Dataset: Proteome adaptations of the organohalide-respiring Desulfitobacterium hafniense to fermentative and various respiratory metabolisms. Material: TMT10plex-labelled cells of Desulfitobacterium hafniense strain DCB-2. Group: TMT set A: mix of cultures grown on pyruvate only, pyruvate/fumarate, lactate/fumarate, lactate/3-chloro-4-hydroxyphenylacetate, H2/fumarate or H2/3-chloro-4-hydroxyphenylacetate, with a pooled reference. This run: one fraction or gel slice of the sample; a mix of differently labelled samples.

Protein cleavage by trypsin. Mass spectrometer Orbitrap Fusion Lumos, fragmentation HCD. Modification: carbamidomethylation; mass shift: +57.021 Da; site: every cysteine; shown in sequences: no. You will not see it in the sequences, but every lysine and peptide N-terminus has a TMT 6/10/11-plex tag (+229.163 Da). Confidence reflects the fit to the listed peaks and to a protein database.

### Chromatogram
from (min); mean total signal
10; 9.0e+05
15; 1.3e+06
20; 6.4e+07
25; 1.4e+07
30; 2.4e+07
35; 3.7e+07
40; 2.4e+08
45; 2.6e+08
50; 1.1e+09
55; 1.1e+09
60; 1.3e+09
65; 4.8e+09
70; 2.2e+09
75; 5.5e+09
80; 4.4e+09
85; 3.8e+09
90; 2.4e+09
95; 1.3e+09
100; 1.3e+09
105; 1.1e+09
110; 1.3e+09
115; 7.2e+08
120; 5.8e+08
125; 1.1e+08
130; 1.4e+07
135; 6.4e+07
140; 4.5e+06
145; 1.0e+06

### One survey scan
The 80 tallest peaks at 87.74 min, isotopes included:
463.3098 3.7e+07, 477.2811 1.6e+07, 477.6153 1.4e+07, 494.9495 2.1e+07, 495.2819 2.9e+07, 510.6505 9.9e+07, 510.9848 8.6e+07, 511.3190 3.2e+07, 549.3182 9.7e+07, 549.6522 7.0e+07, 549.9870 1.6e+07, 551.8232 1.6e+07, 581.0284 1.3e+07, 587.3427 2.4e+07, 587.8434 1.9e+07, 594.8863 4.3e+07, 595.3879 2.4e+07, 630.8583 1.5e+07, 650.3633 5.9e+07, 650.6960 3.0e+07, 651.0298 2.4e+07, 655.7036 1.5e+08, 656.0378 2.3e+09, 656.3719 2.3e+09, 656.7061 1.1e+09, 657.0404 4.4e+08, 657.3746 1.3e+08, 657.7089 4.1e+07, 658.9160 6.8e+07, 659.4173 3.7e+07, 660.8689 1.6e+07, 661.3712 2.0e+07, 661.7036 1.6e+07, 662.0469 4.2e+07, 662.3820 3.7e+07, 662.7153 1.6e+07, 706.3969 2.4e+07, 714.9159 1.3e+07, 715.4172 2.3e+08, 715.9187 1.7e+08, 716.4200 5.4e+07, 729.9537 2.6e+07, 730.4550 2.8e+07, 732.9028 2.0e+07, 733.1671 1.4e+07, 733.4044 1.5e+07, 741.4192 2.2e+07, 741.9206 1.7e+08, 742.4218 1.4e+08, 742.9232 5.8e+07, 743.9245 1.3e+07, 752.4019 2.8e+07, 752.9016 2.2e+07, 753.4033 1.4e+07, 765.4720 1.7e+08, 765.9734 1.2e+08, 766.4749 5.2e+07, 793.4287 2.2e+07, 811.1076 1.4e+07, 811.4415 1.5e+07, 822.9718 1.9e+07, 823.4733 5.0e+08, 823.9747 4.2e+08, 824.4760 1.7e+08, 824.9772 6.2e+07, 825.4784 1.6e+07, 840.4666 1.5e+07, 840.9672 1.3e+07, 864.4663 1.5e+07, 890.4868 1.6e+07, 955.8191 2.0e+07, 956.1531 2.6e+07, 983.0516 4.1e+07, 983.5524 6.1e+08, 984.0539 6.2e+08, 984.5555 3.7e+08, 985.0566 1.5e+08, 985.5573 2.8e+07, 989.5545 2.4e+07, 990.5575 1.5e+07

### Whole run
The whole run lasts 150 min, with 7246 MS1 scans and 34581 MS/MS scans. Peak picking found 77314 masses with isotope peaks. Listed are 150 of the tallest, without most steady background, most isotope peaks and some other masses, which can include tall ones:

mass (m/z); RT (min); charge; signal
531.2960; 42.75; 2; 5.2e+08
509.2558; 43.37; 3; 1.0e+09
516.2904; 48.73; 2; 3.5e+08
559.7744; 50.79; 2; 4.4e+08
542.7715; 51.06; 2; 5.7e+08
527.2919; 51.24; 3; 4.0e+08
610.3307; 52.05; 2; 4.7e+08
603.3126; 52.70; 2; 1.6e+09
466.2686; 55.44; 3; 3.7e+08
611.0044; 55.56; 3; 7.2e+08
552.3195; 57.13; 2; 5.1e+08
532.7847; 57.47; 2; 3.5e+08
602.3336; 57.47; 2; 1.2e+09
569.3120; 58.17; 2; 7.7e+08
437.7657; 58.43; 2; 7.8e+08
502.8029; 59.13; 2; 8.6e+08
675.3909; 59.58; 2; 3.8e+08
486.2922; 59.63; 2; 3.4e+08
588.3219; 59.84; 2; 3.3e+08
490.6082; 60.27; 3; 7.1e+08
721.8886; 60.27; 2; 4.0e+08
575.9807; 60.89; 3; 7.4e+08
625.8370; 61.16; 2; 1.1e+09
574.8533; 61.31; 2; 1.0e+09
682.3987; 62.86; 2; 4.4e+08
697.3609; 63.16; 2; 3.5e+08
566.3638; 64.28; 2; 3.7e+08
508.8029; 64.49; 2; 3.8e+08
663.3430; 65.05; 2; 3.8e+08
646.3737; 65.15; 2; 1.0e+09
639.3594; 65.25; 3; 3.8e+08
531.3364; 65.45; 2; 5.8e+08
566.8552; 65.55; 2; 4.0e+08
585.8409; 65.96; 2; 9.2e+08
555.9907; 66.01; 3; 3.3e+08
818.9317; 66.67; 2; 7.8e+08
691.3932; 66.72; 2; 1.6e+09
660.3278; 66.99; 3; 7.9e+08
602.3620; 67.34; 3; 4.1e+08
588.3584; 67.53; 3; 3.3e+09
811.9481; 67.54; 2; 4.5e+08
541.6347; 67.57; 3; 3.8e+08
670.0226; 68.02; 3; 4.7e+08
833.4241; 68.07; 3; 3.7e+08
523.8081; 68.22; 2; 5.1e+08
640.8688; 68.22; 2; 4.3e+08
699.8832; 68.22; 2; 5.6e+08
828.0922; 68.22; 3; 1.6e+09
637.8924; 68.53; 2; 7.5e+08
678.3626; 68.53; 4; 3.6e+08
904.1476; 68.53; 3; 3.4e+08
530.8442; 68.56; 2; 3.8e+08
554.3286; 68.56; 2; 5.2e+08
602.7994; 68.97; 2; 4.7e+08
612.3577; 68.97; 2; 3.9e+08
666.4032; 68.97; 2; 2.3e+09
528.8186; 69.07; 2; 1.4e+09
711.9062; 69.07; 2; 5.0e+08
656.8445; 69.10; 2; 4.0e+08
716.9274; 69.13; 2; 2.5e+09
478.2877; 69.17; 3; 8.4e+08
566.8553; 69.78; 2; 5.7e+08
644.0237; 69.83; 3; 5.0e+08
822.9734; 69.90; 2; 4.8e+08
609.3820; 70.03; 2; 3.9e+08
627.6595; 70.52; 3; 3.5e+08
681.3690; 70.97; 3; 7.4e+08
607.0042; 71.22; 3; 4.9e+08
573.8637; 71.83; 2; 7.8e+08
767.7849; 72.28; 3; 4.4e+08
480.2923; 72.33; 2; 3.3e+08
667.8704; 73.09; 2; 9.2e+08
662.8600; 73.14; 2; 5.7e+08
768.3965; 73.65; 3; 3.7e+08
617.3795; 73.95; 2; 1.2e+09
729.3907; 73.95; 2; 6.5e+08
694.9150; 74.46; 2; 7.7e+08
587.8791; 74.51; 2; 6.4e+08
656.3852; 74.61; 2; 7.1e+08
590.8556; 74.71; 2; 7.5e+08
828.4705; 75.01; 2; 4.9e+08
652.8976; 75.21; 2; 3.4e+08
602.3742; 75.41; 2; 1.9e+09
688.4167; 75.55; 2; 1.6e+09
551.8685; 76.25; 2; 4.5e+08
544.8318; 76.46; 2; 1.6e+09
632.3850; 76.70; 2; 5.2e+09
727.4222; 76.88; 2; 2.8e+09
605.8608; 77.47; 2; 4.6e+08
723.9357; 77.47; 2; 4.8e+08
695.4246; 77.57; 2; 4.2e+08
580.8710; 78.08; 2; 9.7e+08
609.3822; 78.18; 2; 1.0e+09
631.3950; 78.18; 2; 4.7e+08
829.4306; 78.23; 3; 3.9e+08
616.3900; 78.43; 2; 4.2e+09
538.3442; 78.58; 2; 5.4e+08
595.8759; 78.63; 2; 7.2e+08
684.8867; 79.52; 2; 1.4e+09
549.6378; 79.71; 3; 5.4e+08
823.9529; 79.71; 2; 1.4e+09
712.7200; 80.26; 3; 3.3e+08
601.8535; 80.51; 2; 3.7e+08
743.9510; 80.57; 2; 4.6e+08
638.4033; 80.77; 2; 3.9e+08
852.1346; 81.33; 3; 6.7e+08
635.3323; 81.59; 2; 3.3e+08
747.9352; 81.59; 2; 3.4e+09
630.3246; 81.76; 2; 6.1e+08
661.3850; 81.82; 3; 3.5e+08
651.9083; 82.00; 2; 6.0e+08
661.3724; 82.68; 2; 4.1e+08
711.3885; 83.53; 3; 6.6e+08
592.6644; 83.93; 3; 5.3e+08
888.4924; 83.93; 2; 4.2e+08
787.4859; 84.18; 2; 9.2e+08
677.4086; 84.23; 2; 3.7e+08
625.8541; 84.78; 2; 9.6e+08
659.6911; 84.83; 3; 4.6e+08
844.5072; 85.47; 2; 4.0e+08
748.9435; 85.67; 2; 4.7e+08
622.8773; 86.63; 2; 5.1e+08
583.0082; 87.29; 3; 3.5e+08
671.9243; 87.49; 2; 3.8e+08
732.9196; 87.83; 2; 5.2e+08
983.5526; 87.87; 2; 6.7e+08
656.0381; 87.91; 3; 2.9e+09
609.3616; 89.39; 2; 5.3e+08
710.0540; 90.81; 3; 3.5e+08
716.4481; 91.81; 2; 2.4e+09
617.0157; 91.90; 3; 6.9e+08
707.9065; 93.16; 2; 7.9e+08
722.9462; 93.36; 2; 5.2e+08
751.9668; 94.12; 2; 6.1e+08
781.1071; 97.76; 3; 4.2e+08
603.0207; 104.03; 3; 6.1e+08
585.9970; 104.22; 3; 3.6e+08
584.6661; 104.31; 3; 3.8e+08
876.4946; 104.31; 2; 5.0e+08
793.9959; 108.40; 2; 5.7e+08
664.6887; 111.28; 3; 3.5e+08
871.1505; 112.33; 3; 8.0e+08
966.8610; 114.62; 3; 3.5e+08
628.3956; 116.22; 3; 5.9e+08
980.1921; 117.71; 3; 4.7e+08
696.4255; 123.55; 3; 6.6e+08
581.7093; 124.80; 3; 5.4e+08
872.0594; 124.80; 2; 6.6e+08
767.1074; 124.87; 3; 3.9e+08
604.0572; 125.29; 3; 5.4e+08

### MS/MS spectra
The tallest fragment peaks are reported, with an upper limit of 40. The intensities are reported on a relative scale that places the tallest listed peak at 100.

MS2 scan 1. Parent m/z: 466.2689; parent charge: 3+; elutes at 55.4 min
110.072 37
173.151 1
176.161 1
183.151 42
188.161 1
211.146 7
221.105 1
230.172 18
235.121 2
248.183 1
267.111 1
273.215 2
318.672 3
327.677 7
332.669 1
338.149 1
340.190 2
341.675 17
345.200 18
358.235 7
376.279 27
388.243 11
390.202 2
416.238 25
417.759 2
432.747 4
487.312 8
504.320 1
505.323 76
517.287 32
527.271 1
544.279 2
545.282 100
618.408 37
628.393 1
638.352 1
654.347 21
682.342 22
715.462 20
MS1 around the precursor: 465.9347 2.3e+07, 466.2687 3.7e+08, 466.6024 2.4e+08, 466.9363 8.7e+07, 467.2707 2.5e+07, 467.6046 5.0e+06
Plausible peptides:
1. DAEHPIEK (confident, 99%)
Source protein: Ketol-acid reductoisomerase (NADP(+)) (ilvC, B8FU98)
Matched peaks: 110.072 immonium H, 183.151 internal PI-CO, 211.146 internal PI, 230.172 intact tag, 235.121 internal HP, 267.111 internal EH, 332.669 b4-H2O++, 338.149 internal AEH, 340.190 internal PIE, 341.675 b4++, 345.200 b1+, 358.235 y4++, 376.279 y1+, 388.243 a2+, 390.202 b5++, 416.238 b2+, 417.759 y5-H2O++, 487.312 y2-H2O+, 505.323 y2+, 517.287 a3+, 527.271 b3-H2O+, 545.282 b3+, 618.408 y3+, 654.347 a4+, 682.342 b4+, 715.462 y4+

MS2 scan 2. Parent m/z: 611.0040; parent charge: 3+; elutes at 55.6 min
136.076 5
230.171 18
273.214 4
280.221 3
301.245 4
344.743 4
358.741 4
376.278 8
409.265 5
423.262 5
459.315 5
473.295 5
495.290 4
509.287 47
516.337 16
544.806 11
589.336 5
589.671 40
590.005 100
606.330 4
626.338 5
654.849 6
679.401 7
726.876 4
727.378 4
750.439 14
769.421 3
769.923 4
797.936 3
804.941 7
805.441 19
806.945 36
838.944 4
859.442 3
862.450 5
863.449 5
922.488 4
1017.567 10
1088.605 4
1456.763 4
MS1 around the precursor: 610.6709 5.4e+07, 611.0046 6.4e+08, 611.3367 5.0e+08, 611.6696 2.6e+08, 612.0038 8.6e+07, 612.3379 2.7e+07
Plausible peptides:
1. KEEGDAYGM[+15.9949]K (confident, 99%)
Source protein: Peptidoglycan-binding LysM (Dhaf_2242, B8FSR2)
Matched peaks: 136.076 immonium Y, 230.171 intact tag, 358.741 b2++, 376.278 y1+, 423.262 b3++, 459.315 y2-CH4SO+, 509.287 b5++, 516.337 y3-CH4SO+, 544.806 b6++, 589.671 p-CH4SO+++, 626.338 b7++, 654.849 b8++, 679.401 y4-CH4SO+, 750.439 y5-CH4SO+, 922.488 y7-CH4SO+, 1017.567 b5+, 1088.605 b6+

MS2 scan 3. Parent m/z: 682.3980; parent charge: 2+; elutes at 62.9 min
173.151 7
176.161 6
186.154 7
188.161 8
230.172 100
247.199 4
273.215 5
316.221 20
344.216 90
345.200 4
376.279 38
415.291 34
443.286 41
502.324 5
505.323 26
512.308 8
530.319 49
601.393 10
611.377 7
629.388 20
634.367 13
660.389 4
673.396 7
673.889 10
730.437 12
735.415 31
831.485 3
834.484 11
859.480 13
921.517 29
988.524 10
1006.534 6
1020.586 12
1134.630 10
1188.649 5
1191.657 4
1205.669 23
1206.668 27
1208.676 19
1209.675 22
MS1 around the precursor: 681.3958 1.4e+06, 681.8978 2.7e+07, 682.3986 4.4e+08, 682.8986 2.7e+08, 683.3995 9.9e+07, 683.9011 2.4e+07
Plausible peptides:
1. NVSVTEQ[+0.9840]K (confident, 99%)
Source protein: Putative cell wall binding repeat 2-containing protein (Dhaf_4483, B8FWI6)
Matched peaks: 230.172 intact tag, 316.221 a1+, 344.216 b1+, 376.279 y1+, 415.291 a2+, 443.286 b2+, 502.324 a3+, 505.323 y2+, 512.308 b3-H2O+, 530.319 b3+, 601.393 a4+, 611.377 b4-H2O+, 629.388 b4+, 634.367 y3+, 673.396 p-H2O++, 673.889 p-NH3++, 730.437 b5+, 735.415 y4+, 831.485 a6+, 834.484 y5+, 859.480 b6+, 921.517 y6+, 988.524 b7+, 1020.586 y7+

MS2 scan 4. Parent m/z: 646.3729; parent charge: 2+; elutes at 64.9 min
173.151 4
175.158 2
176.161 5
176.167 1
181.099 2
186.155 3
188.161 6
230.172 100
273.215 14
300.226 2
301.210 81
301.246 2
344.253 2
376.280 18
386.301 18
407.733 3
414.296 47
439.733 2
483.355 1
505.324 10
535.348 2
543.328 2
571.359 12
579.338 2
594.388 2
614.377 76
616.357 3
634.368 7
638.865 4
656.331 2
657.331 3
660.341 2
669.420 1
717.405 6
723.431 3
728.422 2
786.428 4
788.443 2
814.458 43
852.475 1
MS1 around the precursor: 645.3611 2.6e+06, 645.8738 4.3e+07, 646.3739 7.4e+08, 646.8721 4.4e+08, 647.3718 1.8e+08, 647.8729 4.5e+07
Plausible peptides:
1. ALPM[+15.9949]EEK (confident, 99%)
Source protein: Co-chaperonin GroES (groES, B8FNT6)
Matched peaks: 230.172 intact tag, 273.215 a1+, 301.210 b1+, 376.280 y1+, 386.301 a2+, 407.733 y5-CH4SO++, 414.296 b2+, 439.733 y5++, 483.355 a3+, 505.324 y2+, 594.388 b4-CH4SO+, 614.377 p-CH4SO++, 616.357 y3-H2O+, 634.368 y3+, 717.405 y4-CH4SO+, 723.431 b5-CH4SO+, 814.458 y5-CH4SO+, 852.475 b6-CH4SO+

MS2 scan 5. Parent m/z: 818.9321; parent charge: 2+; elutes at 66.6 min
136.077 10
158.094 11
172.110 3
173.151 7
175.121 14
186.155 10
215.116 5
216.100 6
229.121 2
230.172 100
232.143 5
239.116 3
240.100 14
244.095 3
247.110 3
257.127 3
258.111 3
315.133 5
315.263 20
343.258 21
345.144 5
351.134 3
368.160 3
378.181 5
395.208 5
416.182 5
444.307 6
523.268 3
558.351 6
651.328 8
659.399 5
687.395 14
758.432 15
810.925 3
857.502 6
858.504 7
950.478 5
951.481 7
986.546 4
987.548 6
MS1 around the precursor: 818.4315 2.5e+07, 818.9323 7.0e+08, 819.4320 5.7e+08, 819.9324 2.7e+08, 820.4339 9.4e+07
Plausible peptides:
1. ITNEAVEQQYGR (confident, 99%)
Source protein: Citryl-CoA lyase (Dhaf_3086, B8G048)
Matched peaks: 136.077 immonium Y, 158.094 y1-NH3+, 175.121 y1+, 215.116 y2-NH3+, 216.100 internal TN, 229.121 internal VE, 230.172 intact tag, 232.143 y2+, 240.100 internal EQ-H2O, 244.095 internal NE, 257.127 internal QQ, 258.111 internal EQ, 315.133 internal NEA, 315.263 a1+, 343.258 b1+, 345.144 internal TNE, 378.181 y3-NH3+, 395.208 y3+, 416.182 internal TNEA, 444.307 b2+, 523.268 y4+, 558.351 b3+, 651.328 y5+, 659.399 a4+, 687.395 b4+, 758.432 b5+, 857.502 b6+, 858.504 b6+ iso1, 950.478 y8+, 986.546 b7+

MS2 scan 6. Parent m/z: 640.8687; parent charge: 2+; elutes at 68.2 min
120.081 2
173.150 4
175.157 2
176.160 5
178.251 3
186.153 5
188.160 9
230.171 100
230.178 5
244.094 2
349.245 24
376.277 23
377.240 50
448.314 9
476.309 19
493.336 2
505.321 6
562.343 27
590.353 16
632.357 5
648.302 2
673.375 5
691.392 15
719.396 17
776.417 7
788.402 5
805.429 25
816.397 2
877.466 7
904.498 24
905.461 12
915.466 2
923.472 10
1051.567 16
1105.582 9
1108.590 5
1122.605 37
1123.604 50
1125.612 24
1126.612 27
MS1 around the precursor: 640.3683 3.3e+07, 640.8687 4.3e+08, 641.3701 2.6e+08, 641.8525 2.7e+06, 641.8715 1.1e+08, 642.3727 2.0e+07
Plausible peptides:
1. FVNEGEK (confident, 99%)
Source protein: Elongation factor P (efp, Q24UX6)
Matched peaks: 120.081 immonium F, 230.171 intact tag, 244.094 internal NE, 349.245 a1+, 376.277 y1+, 377.240 b1+, 448.314 a2+, 476.309 b2+, 505.321 y2+, 562.343 y3+, 590.353 b3+, 632.357 p-NH3++, 673.375 y4-H2O+, 691.392 y4+, 719.396 b4+, 776.417 b5+, 788.402 y5-NH3+, 805.429 y5+, 877.466 a6+, 904.498 y6+, 905.461 b6+

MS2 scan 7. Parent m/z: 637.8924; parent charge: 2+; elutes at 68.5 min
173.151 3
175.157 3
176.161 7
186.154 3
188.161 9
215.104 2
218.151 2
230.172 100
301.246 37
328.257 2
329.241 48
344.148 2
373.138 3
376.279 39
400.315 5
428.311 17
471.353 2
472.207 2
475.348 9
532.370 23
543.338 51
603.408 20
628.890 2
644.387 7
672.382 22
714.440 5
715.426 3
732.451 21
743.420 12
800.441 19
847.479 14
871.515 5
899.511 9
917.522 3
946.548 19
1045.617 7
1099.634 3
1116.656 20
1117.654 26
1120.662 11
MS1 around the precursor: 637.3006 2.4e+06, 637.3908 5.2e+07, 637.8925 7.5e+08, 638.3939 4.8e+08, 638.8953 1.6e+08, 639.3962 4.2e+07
Plausible peptides:
1. VVDEAGVK (confident, 99%)
Source protein: Large ribosomal subunit protein uL10 (rplJ, B8G1V2)
Matched peaks: 215.104 internal VD, 230.172 intact tag, 301.246 a1+, 329.241 b1+, 344.148 internal VDE, 373.138 internal DEAG, 376.279 y1+, 400.315 a2+, 428.311 b2+, 475.348 y2+, 532.370 y3+, 543.338 b3+, 603.408 y4+, 628.890 p-H2O++, 644.387 a4+, 672.382 b4+, 714.440 y5-H2O+, 715.426 y5-NH3+, 732.451 y5+, 743.420 b5+, 800.441 b6+, 847.479 y6+, 871.515 a7+, 899.511 b7+, 946.548 y7+

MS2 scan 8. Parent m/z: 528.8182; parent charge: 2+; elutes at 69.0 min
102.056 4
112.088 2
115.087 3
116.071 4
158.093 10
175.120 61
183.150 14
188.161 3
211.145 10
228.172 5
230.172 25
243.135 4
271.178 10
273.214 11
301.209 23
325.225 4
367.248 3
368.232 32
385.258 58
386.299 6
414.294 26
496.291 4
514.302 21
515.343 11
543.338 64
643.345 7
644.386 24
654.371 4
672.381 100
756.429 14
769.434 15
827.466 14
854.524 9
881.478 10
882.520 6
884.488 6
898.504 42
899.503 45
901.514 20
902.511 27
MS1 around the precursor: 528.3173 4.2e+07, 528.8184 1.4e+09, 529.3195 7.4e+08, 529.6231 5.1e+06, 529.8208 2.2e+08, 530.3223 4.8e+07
Plausible peptides:
1. ALEEPLR (confident, 99%)
Source protein: Chaperonin GroEL (groEL, B8FNT7)
Matched peaks: 102.056 immonium E, 112.088 immonium R-NH3, 158.093 y1-NH3+, 175.120 y1+, 183.150 internal PL-CO, 211.145 internal PL, 230.172 intact tag, 243.135 internal LE, 271.178 y2-NH3+, 273.214 a1+, 301.209 b1+, 367.248 y3-H2O+, 368.232 y3-NH3+, 385.258 y3+, 386.299 a2+, 414.294 b2+, 496.291 y4-H2O+, 514.302 y4+, 515.343 a3+, 543.338 b3+, 643.345 y5+, 644.386 a4+, 654.371 b4-H2O+, 672.381 b4+, 756.429 y6+, 769.434 b5+, 854.524 a6+, 882.520 b6+

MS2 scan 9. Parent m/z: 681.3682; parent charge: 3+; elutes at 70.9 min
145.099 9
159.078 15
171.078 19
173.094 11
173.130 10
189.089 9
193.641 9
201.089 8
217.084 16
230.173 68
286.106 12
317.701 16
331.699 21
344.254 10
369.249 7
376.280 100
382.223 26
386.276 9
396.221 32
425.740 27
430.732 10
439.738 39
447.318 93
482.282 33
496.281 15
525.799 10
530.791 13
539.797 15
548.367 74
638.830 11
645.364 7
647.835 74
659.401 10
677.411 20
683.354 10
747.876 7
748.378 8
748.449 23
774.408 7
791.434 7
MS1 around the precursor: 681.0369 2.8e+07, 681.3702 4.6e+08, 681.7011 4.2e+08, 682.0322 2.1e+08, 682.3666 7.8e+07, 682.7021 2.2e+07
Plausible peptides:
1. RFEESLSTDAETAK (confident, 99%)
Source protein: Small ribosomal subunit protein bS20 (rpsT, B8FUQ0)
Matched peaks: 145.099 internal TA-CO, 171.078 internal ST-H2O, 173.094 internal TA, 189.089 internal ST, 193.641 b1++, 201.089 internal AE, 217.084 internal ES, 230.173 intact tag, 331.699 b3++, 376.280 y1+, 386.276 b1+, 396.221 b4++, 430.732 b5-H2O++, 439.738 b5++, 447.318 y2+, 496.281 b6++, 530.791 b7-H2O++, 539.797 b7++, 548.367 y3+, 638.830 b9-H2O++, 645.364 b3-NH3+, 647.835 b9++, 659.401 y4-H2O+, 677.411 y4+, 683.354 b10++, 747.876 b11++, 748.378 b11++ iso1, 748.449 y5+, 774.408 b4-NH3+, 791.434 b4+

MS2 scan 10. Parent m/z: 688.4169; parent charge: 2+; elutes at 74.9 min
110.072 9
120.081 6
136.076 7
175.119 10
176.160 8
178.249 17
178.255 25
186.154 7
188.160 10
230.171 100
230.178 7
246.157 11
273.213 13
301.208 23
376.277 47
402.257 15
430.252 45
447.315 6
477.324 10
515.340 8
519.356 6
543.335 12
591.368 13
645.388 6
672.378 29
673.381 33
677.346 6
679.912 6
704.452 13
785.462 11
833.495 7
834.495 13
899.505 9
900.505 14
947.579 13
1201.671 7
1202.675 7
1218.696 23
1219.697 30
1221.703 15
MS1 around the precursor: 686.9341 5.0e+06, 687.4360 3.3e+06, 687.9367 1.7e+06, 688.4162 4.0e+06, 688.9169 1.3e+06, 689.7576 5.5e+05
Plausible peptides:
1. AEIELNTK (confident, 99%)
Source protein: Flagellin (Dhaf_4189, B8FTV4)
Matched peaks: 230.171 intact tag, 273.213 a1+, 301.208 b1+, 376.277 y1+, 402.257 a2+, 430.252 b2+, 477.324 y2+, 515.340 a3+, 543.335 b3+, 591.368 y3+, 672.378 b4+, 704.452 y4+, 785.462 b5+, 833.495 y5+, 899.505 b6+

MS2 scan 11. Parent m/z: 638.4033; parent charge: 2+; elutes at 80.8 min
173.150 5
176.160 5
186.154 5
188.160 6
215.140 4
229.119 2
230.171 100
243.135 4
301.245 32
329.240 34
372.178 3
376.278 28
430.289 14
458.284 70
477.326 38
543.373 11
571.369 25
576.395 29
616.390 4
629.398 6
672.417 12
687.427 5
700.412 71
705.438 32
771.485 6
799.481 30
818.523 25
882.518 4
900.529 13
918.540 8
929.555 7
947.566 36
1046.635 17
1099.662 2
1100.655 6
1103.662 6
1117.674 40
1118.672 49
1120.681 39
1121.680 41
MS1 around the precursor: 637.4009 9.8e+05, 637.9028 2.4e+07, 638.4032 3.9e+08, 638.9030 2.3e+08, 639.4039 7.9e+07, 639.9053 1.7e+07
Plausible peptides:
1. VEIEVTK (confident, 99%)
Source protein: Preprotein translocase, YajC subunit (Dhaf_3621, B8FQV1)
Matched peaks: 215.140 internal EI-CO, 229.119 internal EV, 230.171 intact tag, 243.135 internal EI, 301.245 a1+, 329.240 b1+, 372.178 internal EIE, 376.278 y1+, 430.289 a2+, 458.284 b2+, 477.326 y2+, 543.373 a3+, 571.369 b3+, 576.395 y3+, 629.398 p-H2O++, 672.417 a4+, 687.427 y4-H2O+, 700.412 b4+, 705.438 y4+, 771.485 a5+, 799.481 b5+, 818.523 y5+, 882.518 b6-H2O+, 900.529 b6+, 929.555 y6-H2O+, 947.566 y6+

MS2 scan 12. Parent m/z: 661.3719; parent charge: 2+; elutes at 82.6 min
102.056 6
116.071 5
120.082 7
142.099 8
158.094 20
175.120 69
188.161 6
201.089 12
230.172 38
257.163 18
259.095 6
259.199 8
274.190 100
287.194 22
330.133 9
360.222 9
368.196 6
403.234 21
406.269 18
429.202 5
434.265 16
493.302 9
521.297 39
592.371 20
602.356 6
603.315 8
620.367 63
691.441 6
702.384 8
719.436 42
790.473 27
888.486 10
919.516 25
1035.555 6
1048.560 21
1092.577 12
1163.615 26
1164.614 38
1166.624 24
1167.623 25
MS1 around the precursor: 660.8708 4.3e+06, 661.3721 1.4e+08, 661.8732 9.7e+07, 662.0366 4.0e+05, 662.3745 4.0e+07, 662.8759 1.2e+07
Plausible peptides:
1. GFSVVAEEVR (confident, 99%)
Source protein: Methyl-accepting chemotaxis sensory transducer (Dhaf_4362, B8FVG5)
Matched peaks: 102.056 immonium E, 120.082 immonium F, 158.094 y1-NH3+, 175.120 y1+, 201.089 internal AE, 230.172 intact tag, 257.163 y2-NH3+, 259.095 internal EE, 259.199 a1+, 274.190 y2+, 287.194 b1+, 330.133 internal AEE, 403.234 y3+, 406.269 a2+, 429.202 internal VAEE, 434.265 b2+, 493.302 a3+, 521.297 b3+, 592.371 a4+, 602.356 b4-H2O+, 603.315 y5+, 620.367 b4+, 691.441 a5+, 702.384 y6+, 719.436 b5+, 790.473 b6+, 888.486 y8+, 919.516 b7+, 1035.555 y9+, 1048.560 b8+

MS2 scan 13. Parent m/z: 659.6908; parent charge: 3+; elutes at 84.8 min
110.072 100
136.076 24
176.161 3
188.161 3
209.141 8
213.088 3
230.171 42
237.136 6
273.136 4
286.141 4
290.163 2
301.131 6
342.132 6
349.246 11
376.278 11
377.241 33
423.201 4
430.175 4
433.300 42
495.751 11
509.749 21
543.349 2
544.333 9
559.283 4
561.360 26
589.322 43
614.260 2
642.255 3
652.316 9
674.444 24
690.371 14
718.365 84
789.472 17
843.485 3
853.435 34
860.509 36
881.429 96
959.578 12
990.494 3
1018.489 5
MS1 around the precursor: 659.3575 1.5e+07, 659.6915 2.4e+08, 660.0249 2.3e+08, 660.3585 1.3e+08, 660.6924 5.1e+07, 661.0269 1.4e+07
Plausible peptides:
1. FPDEYHVADLQGK (confident, 99%)
Source protein: Trigger factor 1 (tig1, Q24SJ8)
Matched peaks: 110.072 immonium H, 136.076 immonium Y, 209.141 internal HV-CO, 213.088 internal PD, 230.171 intact tag, 237.136 internal HV, 273.136 internal YH-CO, 286.141 internal VAD, 301.131 internal YH, 342.132 internal PDE, 349.246 a1+, 376.278 y1+, 377.241 b1+, 423.201 internal HVAD, 430.175 internal EYH, 433.300 y2+, 509.749 b6++, 543.349 y3-H2O+, 544.333 y3-NH3+, 559.283 b7++, 561.360 y3+, 589.322 b3+, 642.255 internal PDEYH, 652.316 b9++, 674.444 y4+, 690.371 a4+, 718.365 b4+, 789.472 y5+, 843.485 y6-NH3+, 853.435 a5+, 860.509 y6+, 881.429 b5+, 959.578 y7+, 990.494 a6+, 1018.489 b6+

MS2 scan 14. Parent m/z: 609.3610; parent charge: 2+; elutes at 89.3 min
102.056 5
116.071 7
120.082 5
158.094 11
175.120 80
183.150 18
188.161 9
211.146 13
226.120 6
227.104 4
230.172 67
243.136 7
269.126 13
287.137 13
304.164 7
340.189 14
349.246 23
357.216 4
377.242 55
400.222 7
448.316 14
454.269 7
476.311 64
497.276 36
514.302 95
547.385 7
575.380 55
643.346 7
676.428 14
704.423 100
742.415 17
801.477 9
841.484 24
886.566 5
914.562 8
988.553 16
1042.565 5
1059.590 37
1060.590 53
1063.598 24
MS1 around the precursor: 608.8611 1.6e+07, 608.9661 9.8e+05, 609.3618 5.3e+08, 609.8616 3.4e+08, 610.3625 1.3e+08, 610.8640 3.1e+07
Plausible peptides:
1. FVVEPLER (confident, 99%)
Source protein: DNA-directed RNA polymerase subunit alpha (rpoA, B8G1Z4)
Matched peaks: 102.056 immonium E, 120.082 immonium F, 158.094 y1-NH3+, 175.120 y1+, 183.150 internal PL-CO, 211.146 internal PL, 227.104 internal EP, 230.172 intact tag, 243.136 internal LE, 287.137 y2-NH3+, 304.164 y2+, 340.189 internal EPL, 349.246 a1+, 377.242 b1+, 400.222 y3-NH3+, 448.316 a2+, 476.311 b2+, 497.276 y4-NH3+, 514.302 y4+, 547.385 a3+, 575.380 b3+, 643.346 y5+, 676.428 a4+, 704.423 b4+, 742.415 y6+, 801.477 b5+, 841.484 y7+, 886.566 a6+, 914.562 b6+

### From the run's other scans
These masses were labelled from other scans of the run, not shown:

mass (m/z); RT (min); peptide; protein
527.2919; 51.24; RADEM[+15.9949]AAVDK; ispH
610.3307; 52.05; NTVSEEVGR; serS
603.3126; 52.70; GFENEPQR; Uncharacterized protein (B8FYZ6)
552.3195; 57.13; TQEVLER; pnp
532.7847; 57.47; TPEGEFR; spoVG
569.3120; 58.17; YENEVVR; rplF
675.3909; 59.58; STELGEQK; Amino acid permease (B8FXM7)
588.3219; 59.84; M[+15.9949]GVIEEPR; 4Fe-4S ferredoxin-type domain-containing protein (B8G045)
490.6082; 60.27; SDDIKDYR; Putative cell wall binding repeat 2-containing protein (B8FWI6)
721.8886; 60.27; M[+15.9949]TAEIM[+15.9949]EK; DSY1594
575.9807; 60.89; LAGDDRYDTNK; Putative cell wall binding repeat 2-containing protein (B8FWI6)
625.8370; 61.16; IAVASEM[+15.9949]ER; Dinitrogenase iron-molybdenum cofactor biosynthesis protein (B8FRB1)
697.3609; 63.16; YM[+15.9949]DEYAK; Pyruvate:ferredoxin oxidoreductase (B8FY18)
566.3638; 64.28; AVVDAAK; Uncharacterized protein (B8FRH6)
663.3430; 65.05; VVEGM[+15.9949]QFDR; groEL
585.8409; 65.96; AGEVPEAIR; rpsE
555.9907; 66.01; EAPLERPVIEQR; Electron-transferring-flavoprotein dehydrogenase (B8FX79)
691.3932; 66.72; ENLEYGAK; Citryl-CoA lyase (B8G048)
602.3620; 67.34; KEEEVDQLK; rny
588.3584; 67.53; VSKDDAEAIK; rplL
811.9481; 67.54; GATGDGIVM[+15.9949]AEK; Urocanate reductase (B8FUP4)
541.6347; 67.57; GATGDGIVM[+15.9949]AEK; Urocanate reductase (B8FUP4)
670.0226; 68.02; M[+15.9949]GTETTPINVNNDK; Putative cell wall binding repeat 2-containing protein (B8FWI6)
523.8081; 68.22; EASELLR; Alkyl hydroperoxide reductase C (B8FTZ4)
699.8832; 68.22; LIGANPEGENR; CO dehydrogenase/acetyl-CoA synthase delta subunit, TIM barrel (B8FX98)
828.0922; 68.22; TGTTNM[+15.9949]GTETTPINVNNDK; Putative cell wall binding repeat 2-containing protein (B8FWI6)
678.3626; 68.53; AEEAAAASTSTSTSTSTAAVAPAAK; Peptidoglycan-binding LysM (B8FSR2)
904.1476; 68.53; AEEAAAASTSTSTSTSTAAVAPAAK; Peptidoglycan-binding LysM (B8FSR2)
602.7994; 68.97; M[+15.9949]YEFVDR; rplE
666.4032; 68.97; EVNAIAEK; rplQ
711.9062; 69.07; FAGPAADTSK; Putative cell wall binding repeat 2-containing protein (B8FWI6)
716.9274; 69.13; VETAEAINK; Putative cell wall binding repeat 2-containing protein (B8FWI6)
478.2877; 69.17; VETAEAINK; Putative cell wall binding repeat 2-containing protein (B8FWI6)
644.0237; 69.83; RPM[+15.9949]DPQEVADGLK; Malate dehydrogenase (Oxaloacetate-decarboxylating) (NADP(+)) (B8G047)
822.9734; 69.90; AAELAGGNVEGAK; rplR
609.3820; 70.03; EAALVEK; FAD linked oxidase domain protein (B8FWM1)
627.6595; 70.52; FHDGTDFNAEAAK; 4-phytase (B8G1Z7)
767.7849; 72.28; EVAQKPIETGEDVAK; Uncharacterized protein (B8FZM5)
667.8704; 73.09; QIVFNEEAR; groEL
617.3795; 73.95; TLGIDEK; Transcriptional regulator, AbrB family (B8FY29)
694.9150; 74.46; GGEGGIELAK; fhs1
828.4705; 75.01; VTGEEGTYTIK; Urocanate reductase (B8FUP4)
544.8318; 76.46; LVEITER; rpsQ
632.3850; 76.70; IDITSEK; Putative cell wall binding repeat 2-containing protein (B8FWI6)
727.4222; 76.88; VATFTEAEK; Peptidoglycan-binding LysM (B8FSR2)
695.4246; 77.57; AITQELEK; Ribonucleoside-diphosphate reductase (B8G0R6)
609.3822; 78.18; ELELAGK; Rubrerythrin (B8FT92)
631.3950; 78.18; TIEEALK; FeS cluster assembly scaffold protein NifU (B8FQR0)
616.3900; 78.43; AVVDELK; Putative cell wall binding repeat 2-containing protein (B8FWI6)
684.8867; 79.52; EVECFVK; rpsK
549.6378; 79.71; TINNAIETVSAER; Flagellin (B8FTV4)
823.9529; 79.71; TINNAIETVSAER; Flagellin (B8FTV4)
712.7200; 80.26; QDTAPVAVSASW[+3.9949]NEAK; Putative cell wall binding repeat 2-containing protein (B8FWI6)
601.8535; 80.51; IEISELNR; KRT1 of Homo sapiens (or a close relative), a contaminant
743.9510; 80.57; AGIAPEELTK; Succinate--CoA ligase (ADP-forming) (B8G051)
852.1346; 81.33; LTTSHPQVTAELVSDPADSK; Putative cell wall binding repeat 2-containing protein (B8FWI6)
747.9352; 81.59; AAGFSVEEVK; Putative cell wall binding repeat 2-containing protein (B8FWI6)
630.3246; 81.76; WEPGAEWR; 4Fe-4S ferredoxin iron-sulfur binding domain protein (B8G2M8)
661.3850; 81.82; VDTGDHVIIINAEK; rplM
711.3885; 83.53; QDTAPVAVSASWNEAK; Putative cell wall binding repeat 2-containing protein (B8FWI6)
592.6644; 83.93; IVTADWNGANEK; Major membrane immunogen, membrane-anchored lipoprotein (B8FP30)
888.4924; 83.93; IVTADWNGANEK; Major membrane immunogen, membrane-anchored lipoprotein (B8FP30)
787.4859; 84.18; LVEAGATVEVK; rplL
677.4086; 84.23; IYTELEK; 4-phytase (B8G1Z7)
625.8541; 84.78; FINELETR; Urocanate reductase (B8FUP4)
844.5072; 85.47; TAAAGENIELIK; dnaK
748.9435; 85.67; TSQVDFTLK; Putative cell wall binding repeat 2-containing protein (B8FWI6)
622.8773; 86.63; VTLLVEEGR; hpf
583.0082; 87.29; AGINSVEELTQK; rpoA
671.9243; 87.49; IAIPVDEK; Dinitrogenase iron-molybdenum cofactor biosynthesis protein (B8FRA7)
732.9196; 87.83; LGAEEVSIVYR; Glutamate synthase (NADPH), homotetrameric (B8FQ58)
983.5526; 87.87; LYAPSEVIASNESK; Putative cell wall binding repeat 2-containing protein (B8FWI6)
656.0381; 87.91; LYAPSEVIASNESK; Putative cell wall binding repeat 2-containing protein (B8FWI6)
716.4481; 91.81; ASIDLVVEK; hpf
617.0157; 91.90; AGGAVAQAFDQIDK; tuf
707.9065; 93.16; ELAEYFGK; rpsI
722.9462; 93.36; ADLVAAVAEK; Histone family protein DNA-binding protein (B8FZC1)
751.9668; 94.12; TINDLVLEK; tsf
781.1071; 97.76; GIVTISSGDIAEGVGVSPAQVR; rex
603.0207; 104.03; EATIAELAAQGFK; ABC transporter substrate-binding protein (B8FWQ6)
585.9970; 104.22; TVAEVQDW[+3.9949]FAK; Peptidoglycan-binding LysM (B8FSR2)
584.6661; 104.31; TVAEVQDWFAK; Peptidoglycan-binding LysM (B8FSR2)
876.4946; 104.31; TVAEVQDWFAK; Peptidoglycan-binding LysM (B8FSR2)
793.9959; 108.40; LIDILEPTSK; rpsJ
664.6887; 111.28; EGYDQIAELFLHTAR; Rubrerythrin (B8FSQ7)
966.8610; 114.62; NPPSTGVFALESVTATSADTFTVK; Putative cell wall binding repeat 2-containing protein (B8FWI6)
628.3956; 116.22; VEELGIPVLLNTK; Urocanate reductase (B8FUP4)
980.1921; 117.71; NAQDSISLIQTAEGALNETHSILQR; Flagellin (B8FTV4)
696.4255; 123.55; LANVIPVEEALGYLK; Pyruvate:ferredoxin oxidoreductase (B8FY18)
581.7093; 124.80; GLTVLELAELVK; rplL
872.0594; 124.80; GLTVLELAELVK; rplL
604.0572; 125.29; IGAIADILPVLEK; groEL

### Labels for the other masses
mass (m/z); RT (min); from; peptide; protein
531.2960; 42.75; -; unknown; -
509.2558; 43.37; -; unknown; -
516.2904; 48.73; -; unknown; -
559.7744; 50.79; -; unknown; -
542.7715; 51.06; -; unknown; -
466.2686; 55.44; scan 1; DAEHPIEK; ilvC
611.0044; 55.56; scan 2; KEEGDAYGM[+15.9949]K; Peptidoglycan-binding LysM (B8FSR2)
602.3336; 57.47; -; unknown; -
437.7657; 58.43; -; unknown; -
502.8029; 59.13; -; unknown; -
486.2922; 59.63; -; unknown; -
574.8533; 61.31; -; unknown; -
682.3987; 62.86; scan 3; NVSVTEQ[+0.9840]K; Putative cell wall binding repeat 2-containing protein (B8FWI6)
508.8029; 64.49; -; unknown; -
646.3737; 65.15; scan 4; ALPM[+15.9949]EEK; groES
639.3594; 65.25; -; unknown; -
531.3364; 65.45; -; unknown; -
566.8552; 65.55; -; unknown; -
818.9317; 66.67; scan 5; ITNEAVEQQYGR; Citryl-CoA lyase (B8G048)
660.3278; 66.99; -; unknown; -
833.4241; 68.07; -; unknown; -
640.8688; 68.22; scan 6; FVNEGEK; efp
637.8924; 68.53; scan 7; VVDEAGVK; rplJ
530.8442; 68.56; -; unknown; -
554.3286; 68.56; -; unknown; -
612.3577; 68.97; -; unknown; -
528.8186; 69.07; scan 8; ALEEPLR; groEL
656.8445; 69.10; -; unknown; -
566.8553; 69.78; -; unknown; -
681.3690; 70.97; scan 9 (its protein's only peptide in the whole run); RFEESLSTDAETAK; rpsT (rests on one peptide)
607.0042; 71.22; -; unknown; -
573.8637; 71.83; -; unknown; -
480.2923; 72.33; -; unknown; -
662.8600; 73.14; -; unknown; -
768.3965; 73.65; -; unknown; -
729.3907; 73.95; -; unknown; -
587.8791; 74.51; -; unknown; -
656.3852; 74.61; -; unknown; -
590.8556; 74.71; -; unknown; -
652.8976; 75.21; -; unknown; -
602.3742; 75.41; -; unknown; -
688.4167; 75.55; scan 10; AEIELNTK; Flagellin (B8FTV4)
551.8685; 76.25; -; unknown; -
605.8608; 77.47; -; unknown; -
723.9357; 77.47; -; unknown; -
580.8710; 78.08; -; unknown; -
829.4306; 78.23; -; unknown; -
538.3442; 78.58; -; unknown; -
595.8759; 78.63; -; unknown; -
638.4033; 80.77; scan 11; VEIEVTK; Preprotein translocase, YajC subunit (B8FQV1)
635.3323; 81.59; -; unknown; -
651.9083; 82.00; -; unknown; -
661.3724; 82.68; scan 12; GFSVVAEEVR; Methyl-accepting chemotaxis sensory transducer (B8FVG5)
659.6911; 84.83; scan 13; FPDEYHVADLQGK; tig1
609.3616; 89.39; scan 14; FVVEPLER; rpoA
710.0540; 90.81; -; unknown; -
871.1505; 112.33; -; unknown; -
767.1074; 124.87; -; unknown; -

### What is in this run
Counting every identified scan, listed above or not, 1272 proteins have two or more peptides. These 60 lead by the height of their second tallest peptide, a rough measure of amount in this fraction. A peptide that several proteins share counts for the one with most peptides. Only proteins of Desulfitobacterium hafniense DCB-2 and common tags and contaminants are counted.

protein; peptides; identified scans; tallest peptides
Putative cell wall binding repeat 2-containing protein (Dhaf_4483, B8FWI6); 92; 277; 5.2e+09 4.2e+09 3.4e+09
Flagellin (Dhaf_4189, B8FTV4); 33; 72; 1.6e+09 1.4e+09 4.7e+08
Chaperonin GroEL (groEL, B8FNT7); 34; 56; 1.4e+09 9.2e+08 5.4e+08
Large ribosomal subunit protein bL12 (rplL, B8G1V3); 9; 31; 3.3e+09 9.2e+08 6.6e+08
Citryl-CoA lyase (Dhaf_3086, B8G048); 21; 33; 1.6e+09 7.8e+08 1.8e+08
Peptidoglycan-binding LysM (Dhaf_2242, B8FSR2); 25; 82; 2.8e+09 7.2e+08 5.0e+08
Elongation factor Tu (tuf, B8G1W4); 22; 42; 6.9e+08 6.1e+08 2.1e+08
Urocanate reductase (Dhaf_4309, B8FUP4); 32; 60; 9.6e+08 5.9e+08 4.9e+08
Ribosome hibernation promoting factor (hpf, B8FYZ1); 6; 11; 2.4e+09 5.1e+08 8.5e+07
Pyruvate:ferredoxin oxidoreductase (Dhaf_0054, B8FY18); 67; 113; 6.6e+08 3.5e+08 2.0e+08
4-phytase (Dhaf_0453, B8G1Z7); 15; 26; 3.7e+08 3.5e+08 1.8e+08
DNA-directed RNA polymerase subunit alpha (rpoA, B8G1Z4); 19; 25; 5.3e+08 3.5e+08 2.7e+08
Ribonuclease Y (rny, Q24W62); 19; 27; 4.1e+08 3.2e+08 2.0e+08
Rubrerythrin (Dhaf_2235, B8FSQ7); 13; 31; 3.5e+08 3.1e+08 4.7e+07
4Fe-4S ferredoxin-type domain-containing protein (Dhaf_3083, B8G045); 17; 25; 3.3e+08 3.1e+08 3.1e+08
Histone family protein DNA-binding protein (Dhaf_0135, B8FZC1); 8; 19; 5.2e+08 3.1e+08 2.5e+08
Major membrane immunogen, membrane-anchored lipoprotein (Dhaf_1503, B8FP30); 19; 43; 5.3e+08 2.9e+08 7.8e+07
4-hydroxy-3-methylbut-2-enyl diphosphate reductase (ispH, B8G2Q3); 15; 37; 4.0e+08 2.8e+08 2.7e+08
Elongation factor Ts (tsf, B8FRG4); 12; 23; 6.1e+08 2.8e+08 2.9e+07
Small ribosomal subunit protein uS2 (rpsB, B8FRG5); 10; 16; 3.1e+08 2.8e+08 2.1e+07
Large ribosomal subunit protein uL6 (rplF, B8G1Y1); 11; 23; 7.7e+08 2.7e+08 7.2e+07
Redox-sensing transcriptional repressor Rex (rex, B8FVF9); 15; 29; 4.2e+08 2.6e+08 2.0e+08
Glutamate synthase (NADPH), homotetrameric (Dhaf_3501, B8FQ58); 16; 30; 5.2e+08 2.4e+08 1.0e+08
CO dehydrogenase/acetyl-CoA synthase delta subunit, TIM barrel (Dhaf_2793, B8FX98); 10; 15; 5.6e+08 2.4e+08 1.5e+07
Chaperone protein DnaK (dnaK, B8FUN4); 19; 38; 4.0e+08 2.3e+08 2.3e+08
Succinate--CoA ligase (ADP-forming) (Dhaf_3089, B8G051); 14; 20; 4.6e+08 2.3e+08 1.8e+07
Small ribosomal subunit protein uS5 (rpsE, B8G1Y3); 4; 6; 9.2e+08 2.3e+08 1.4e+08
ATP synthase subunit b (atpF, Q24MN7); 9; 16; 2.7e+08 2.2e+08 9.3e+07
Corrinoid protein DSY3155 (DSY3155, Q24SP8); 9; 16; 2.3e+08 2.2e+08 9.8e+07
Preprotein translocase, YajC subunit (Dhaf_3621, B8FQV1); 4; 8; 3.9e+08 2.2e+08 1.5e+07
Keratin, type II cytoskeletal 1 (KRT1, P04264, Homo sapiens), a common contaminant; 16; 23; 3.7e+08 2.1e+08 1.6e+08
Uncharacterized protein (Dhaf_3720, B8FRH6); 18; 38; 3.7e+08 2.0e+08 1.8e+08
Orotate phosphoribosyltransferase (pyrE, B8FT06); 8; 11; 2.2e+08 2.0e+08 6.9e+07
Putative K(+)-stimulated pyrophosphate-energized sodium pump (hppA, B8FXV7); 14; 26; 2.7e+08 1.9e+08 1.9e+07
Trigger factor 1 (tig1, Q24SJ8); 9; 12; 4.6e+08 1.9e+08 3.0e+07
Dinitrogenase iron-molybdenum cofactor biosynthesis protein (Dhaf_1982, B8FRA7); 5; 8; 3.8e+08 1.8e+08 8.0e+07
Enolase 2 (eno2, Q24MW5); 5; 7; 2.0e+08 1.8e+08 1.4e+07
Nucleoid-associated protein Dhaf_0051 (Dhaf_0051, B8FY15); 3; 7; 2.0e+08 1.8e+08 9.4e+06
FAD linked oxidase domain protein (Dhaf_4518, B8FWM1); 18; 31; 3.9e+08 1.7e+08 1.3e+08
Polyribonucleotide nucleotidyltransferase (pnp, B8FR00); 12; 30; 5.1e+08 1.7e+08 1.4e+08
Dihydropteroate synthase DHPS (Dhaf_2792, B8FX97); 9; 15; 2.3e+08 1.7e+08 2.0e+07
Large ribosomal subunit protein uL13 (rplM, B8FW04); 7; 14; 3.5e+08 1.7e+08 3.3e+07
GMP synthase [glutamine-hydrolyzing] (guaA, B8FNW7); 10; 13; 2.2e+08 1.7e+08 8.5e+07
peptidylprolyl isomerase (Dhaf_0132, B8FZB8); 9; 12; 1.8e+08 1.7e+08 4.9e+07
Ketol-acid reductoisomerase (NADP(+)) (ilvC, B8FU98); 9; 15; 3.7e+08 1.6e+08 1.4e+07
Peptidyl-prolyl cis-trans isomerase (Dhaf_2997, B8FYU7); 4; 10; 2.6e+08 1.6e+08 2.6e+06
Elongation factor G (fusA, B8G1W3); 22; 53; 2.3e+08 1.5e+08 7.3e+07
Chaperone protein HtpG (htpG, Q24VT7); 15; 25; 1.8e+08 1.5e+08 1.4e+08
Small ribosomal subunit protein uS7 (rpsG, B8G1W2); 11; 24; 1.7e+08 1.5e+08 5.7e+07
NADH-quinone oxidoreductase subunit D (nuoD, Q24UB8); 13; 21; 1.7e+08 1.5e+08 1.3e+08
Protein translocase subunit SecA (secA, Q24MT3); 20; 34; 1.7e+08 1.4e+08 4.9e+07
Extracellular ligand-binding receptor (Dhaf_4926, B8G0I4); 16; 26; 1.6e+08 1.4e+08 9.4e+06
ATP synthase gamma chain (atpG, B8FZ35); 9; 16; 2.8e+08 1.4e+08 7.9e+06
LUD domain-containing protein (Dhaf_3084, B8G046); 4; 9; 2.1e+08 1.4e+08 5.5e+06
Extracellular solute-binding protein family 5 (Dhaf_3016, B8FZX8); 16; 28; 1.7e+08 1.3e+08 2.4e+07
2-hydroxyglutaryl-CoA dehydratase D-component (Dhaf_3912, B8FSD9); 11; 23; 1.6e+08 1.3e+08 1.6e+07
LL-diaminopimelate aminotransferase (dapL, Q18T09); 12; 18; 1.6e+08 1.3e+08 7.6e+07
UspA domain protein (Dhaf_0870, B8FX47); 5; 11; 2.5e+08 1.3e+08 1.9e+07
Band 7 protein (Dhaf_3314, B8G2I2); 16; 23; 2.0e+08 1.2e+08 6.7e+07
NMT1/THI5 like domain protein (Dhaf_2659, B8FW73); 10; 22; 1.6e+08 1.2e+08 9.2e+07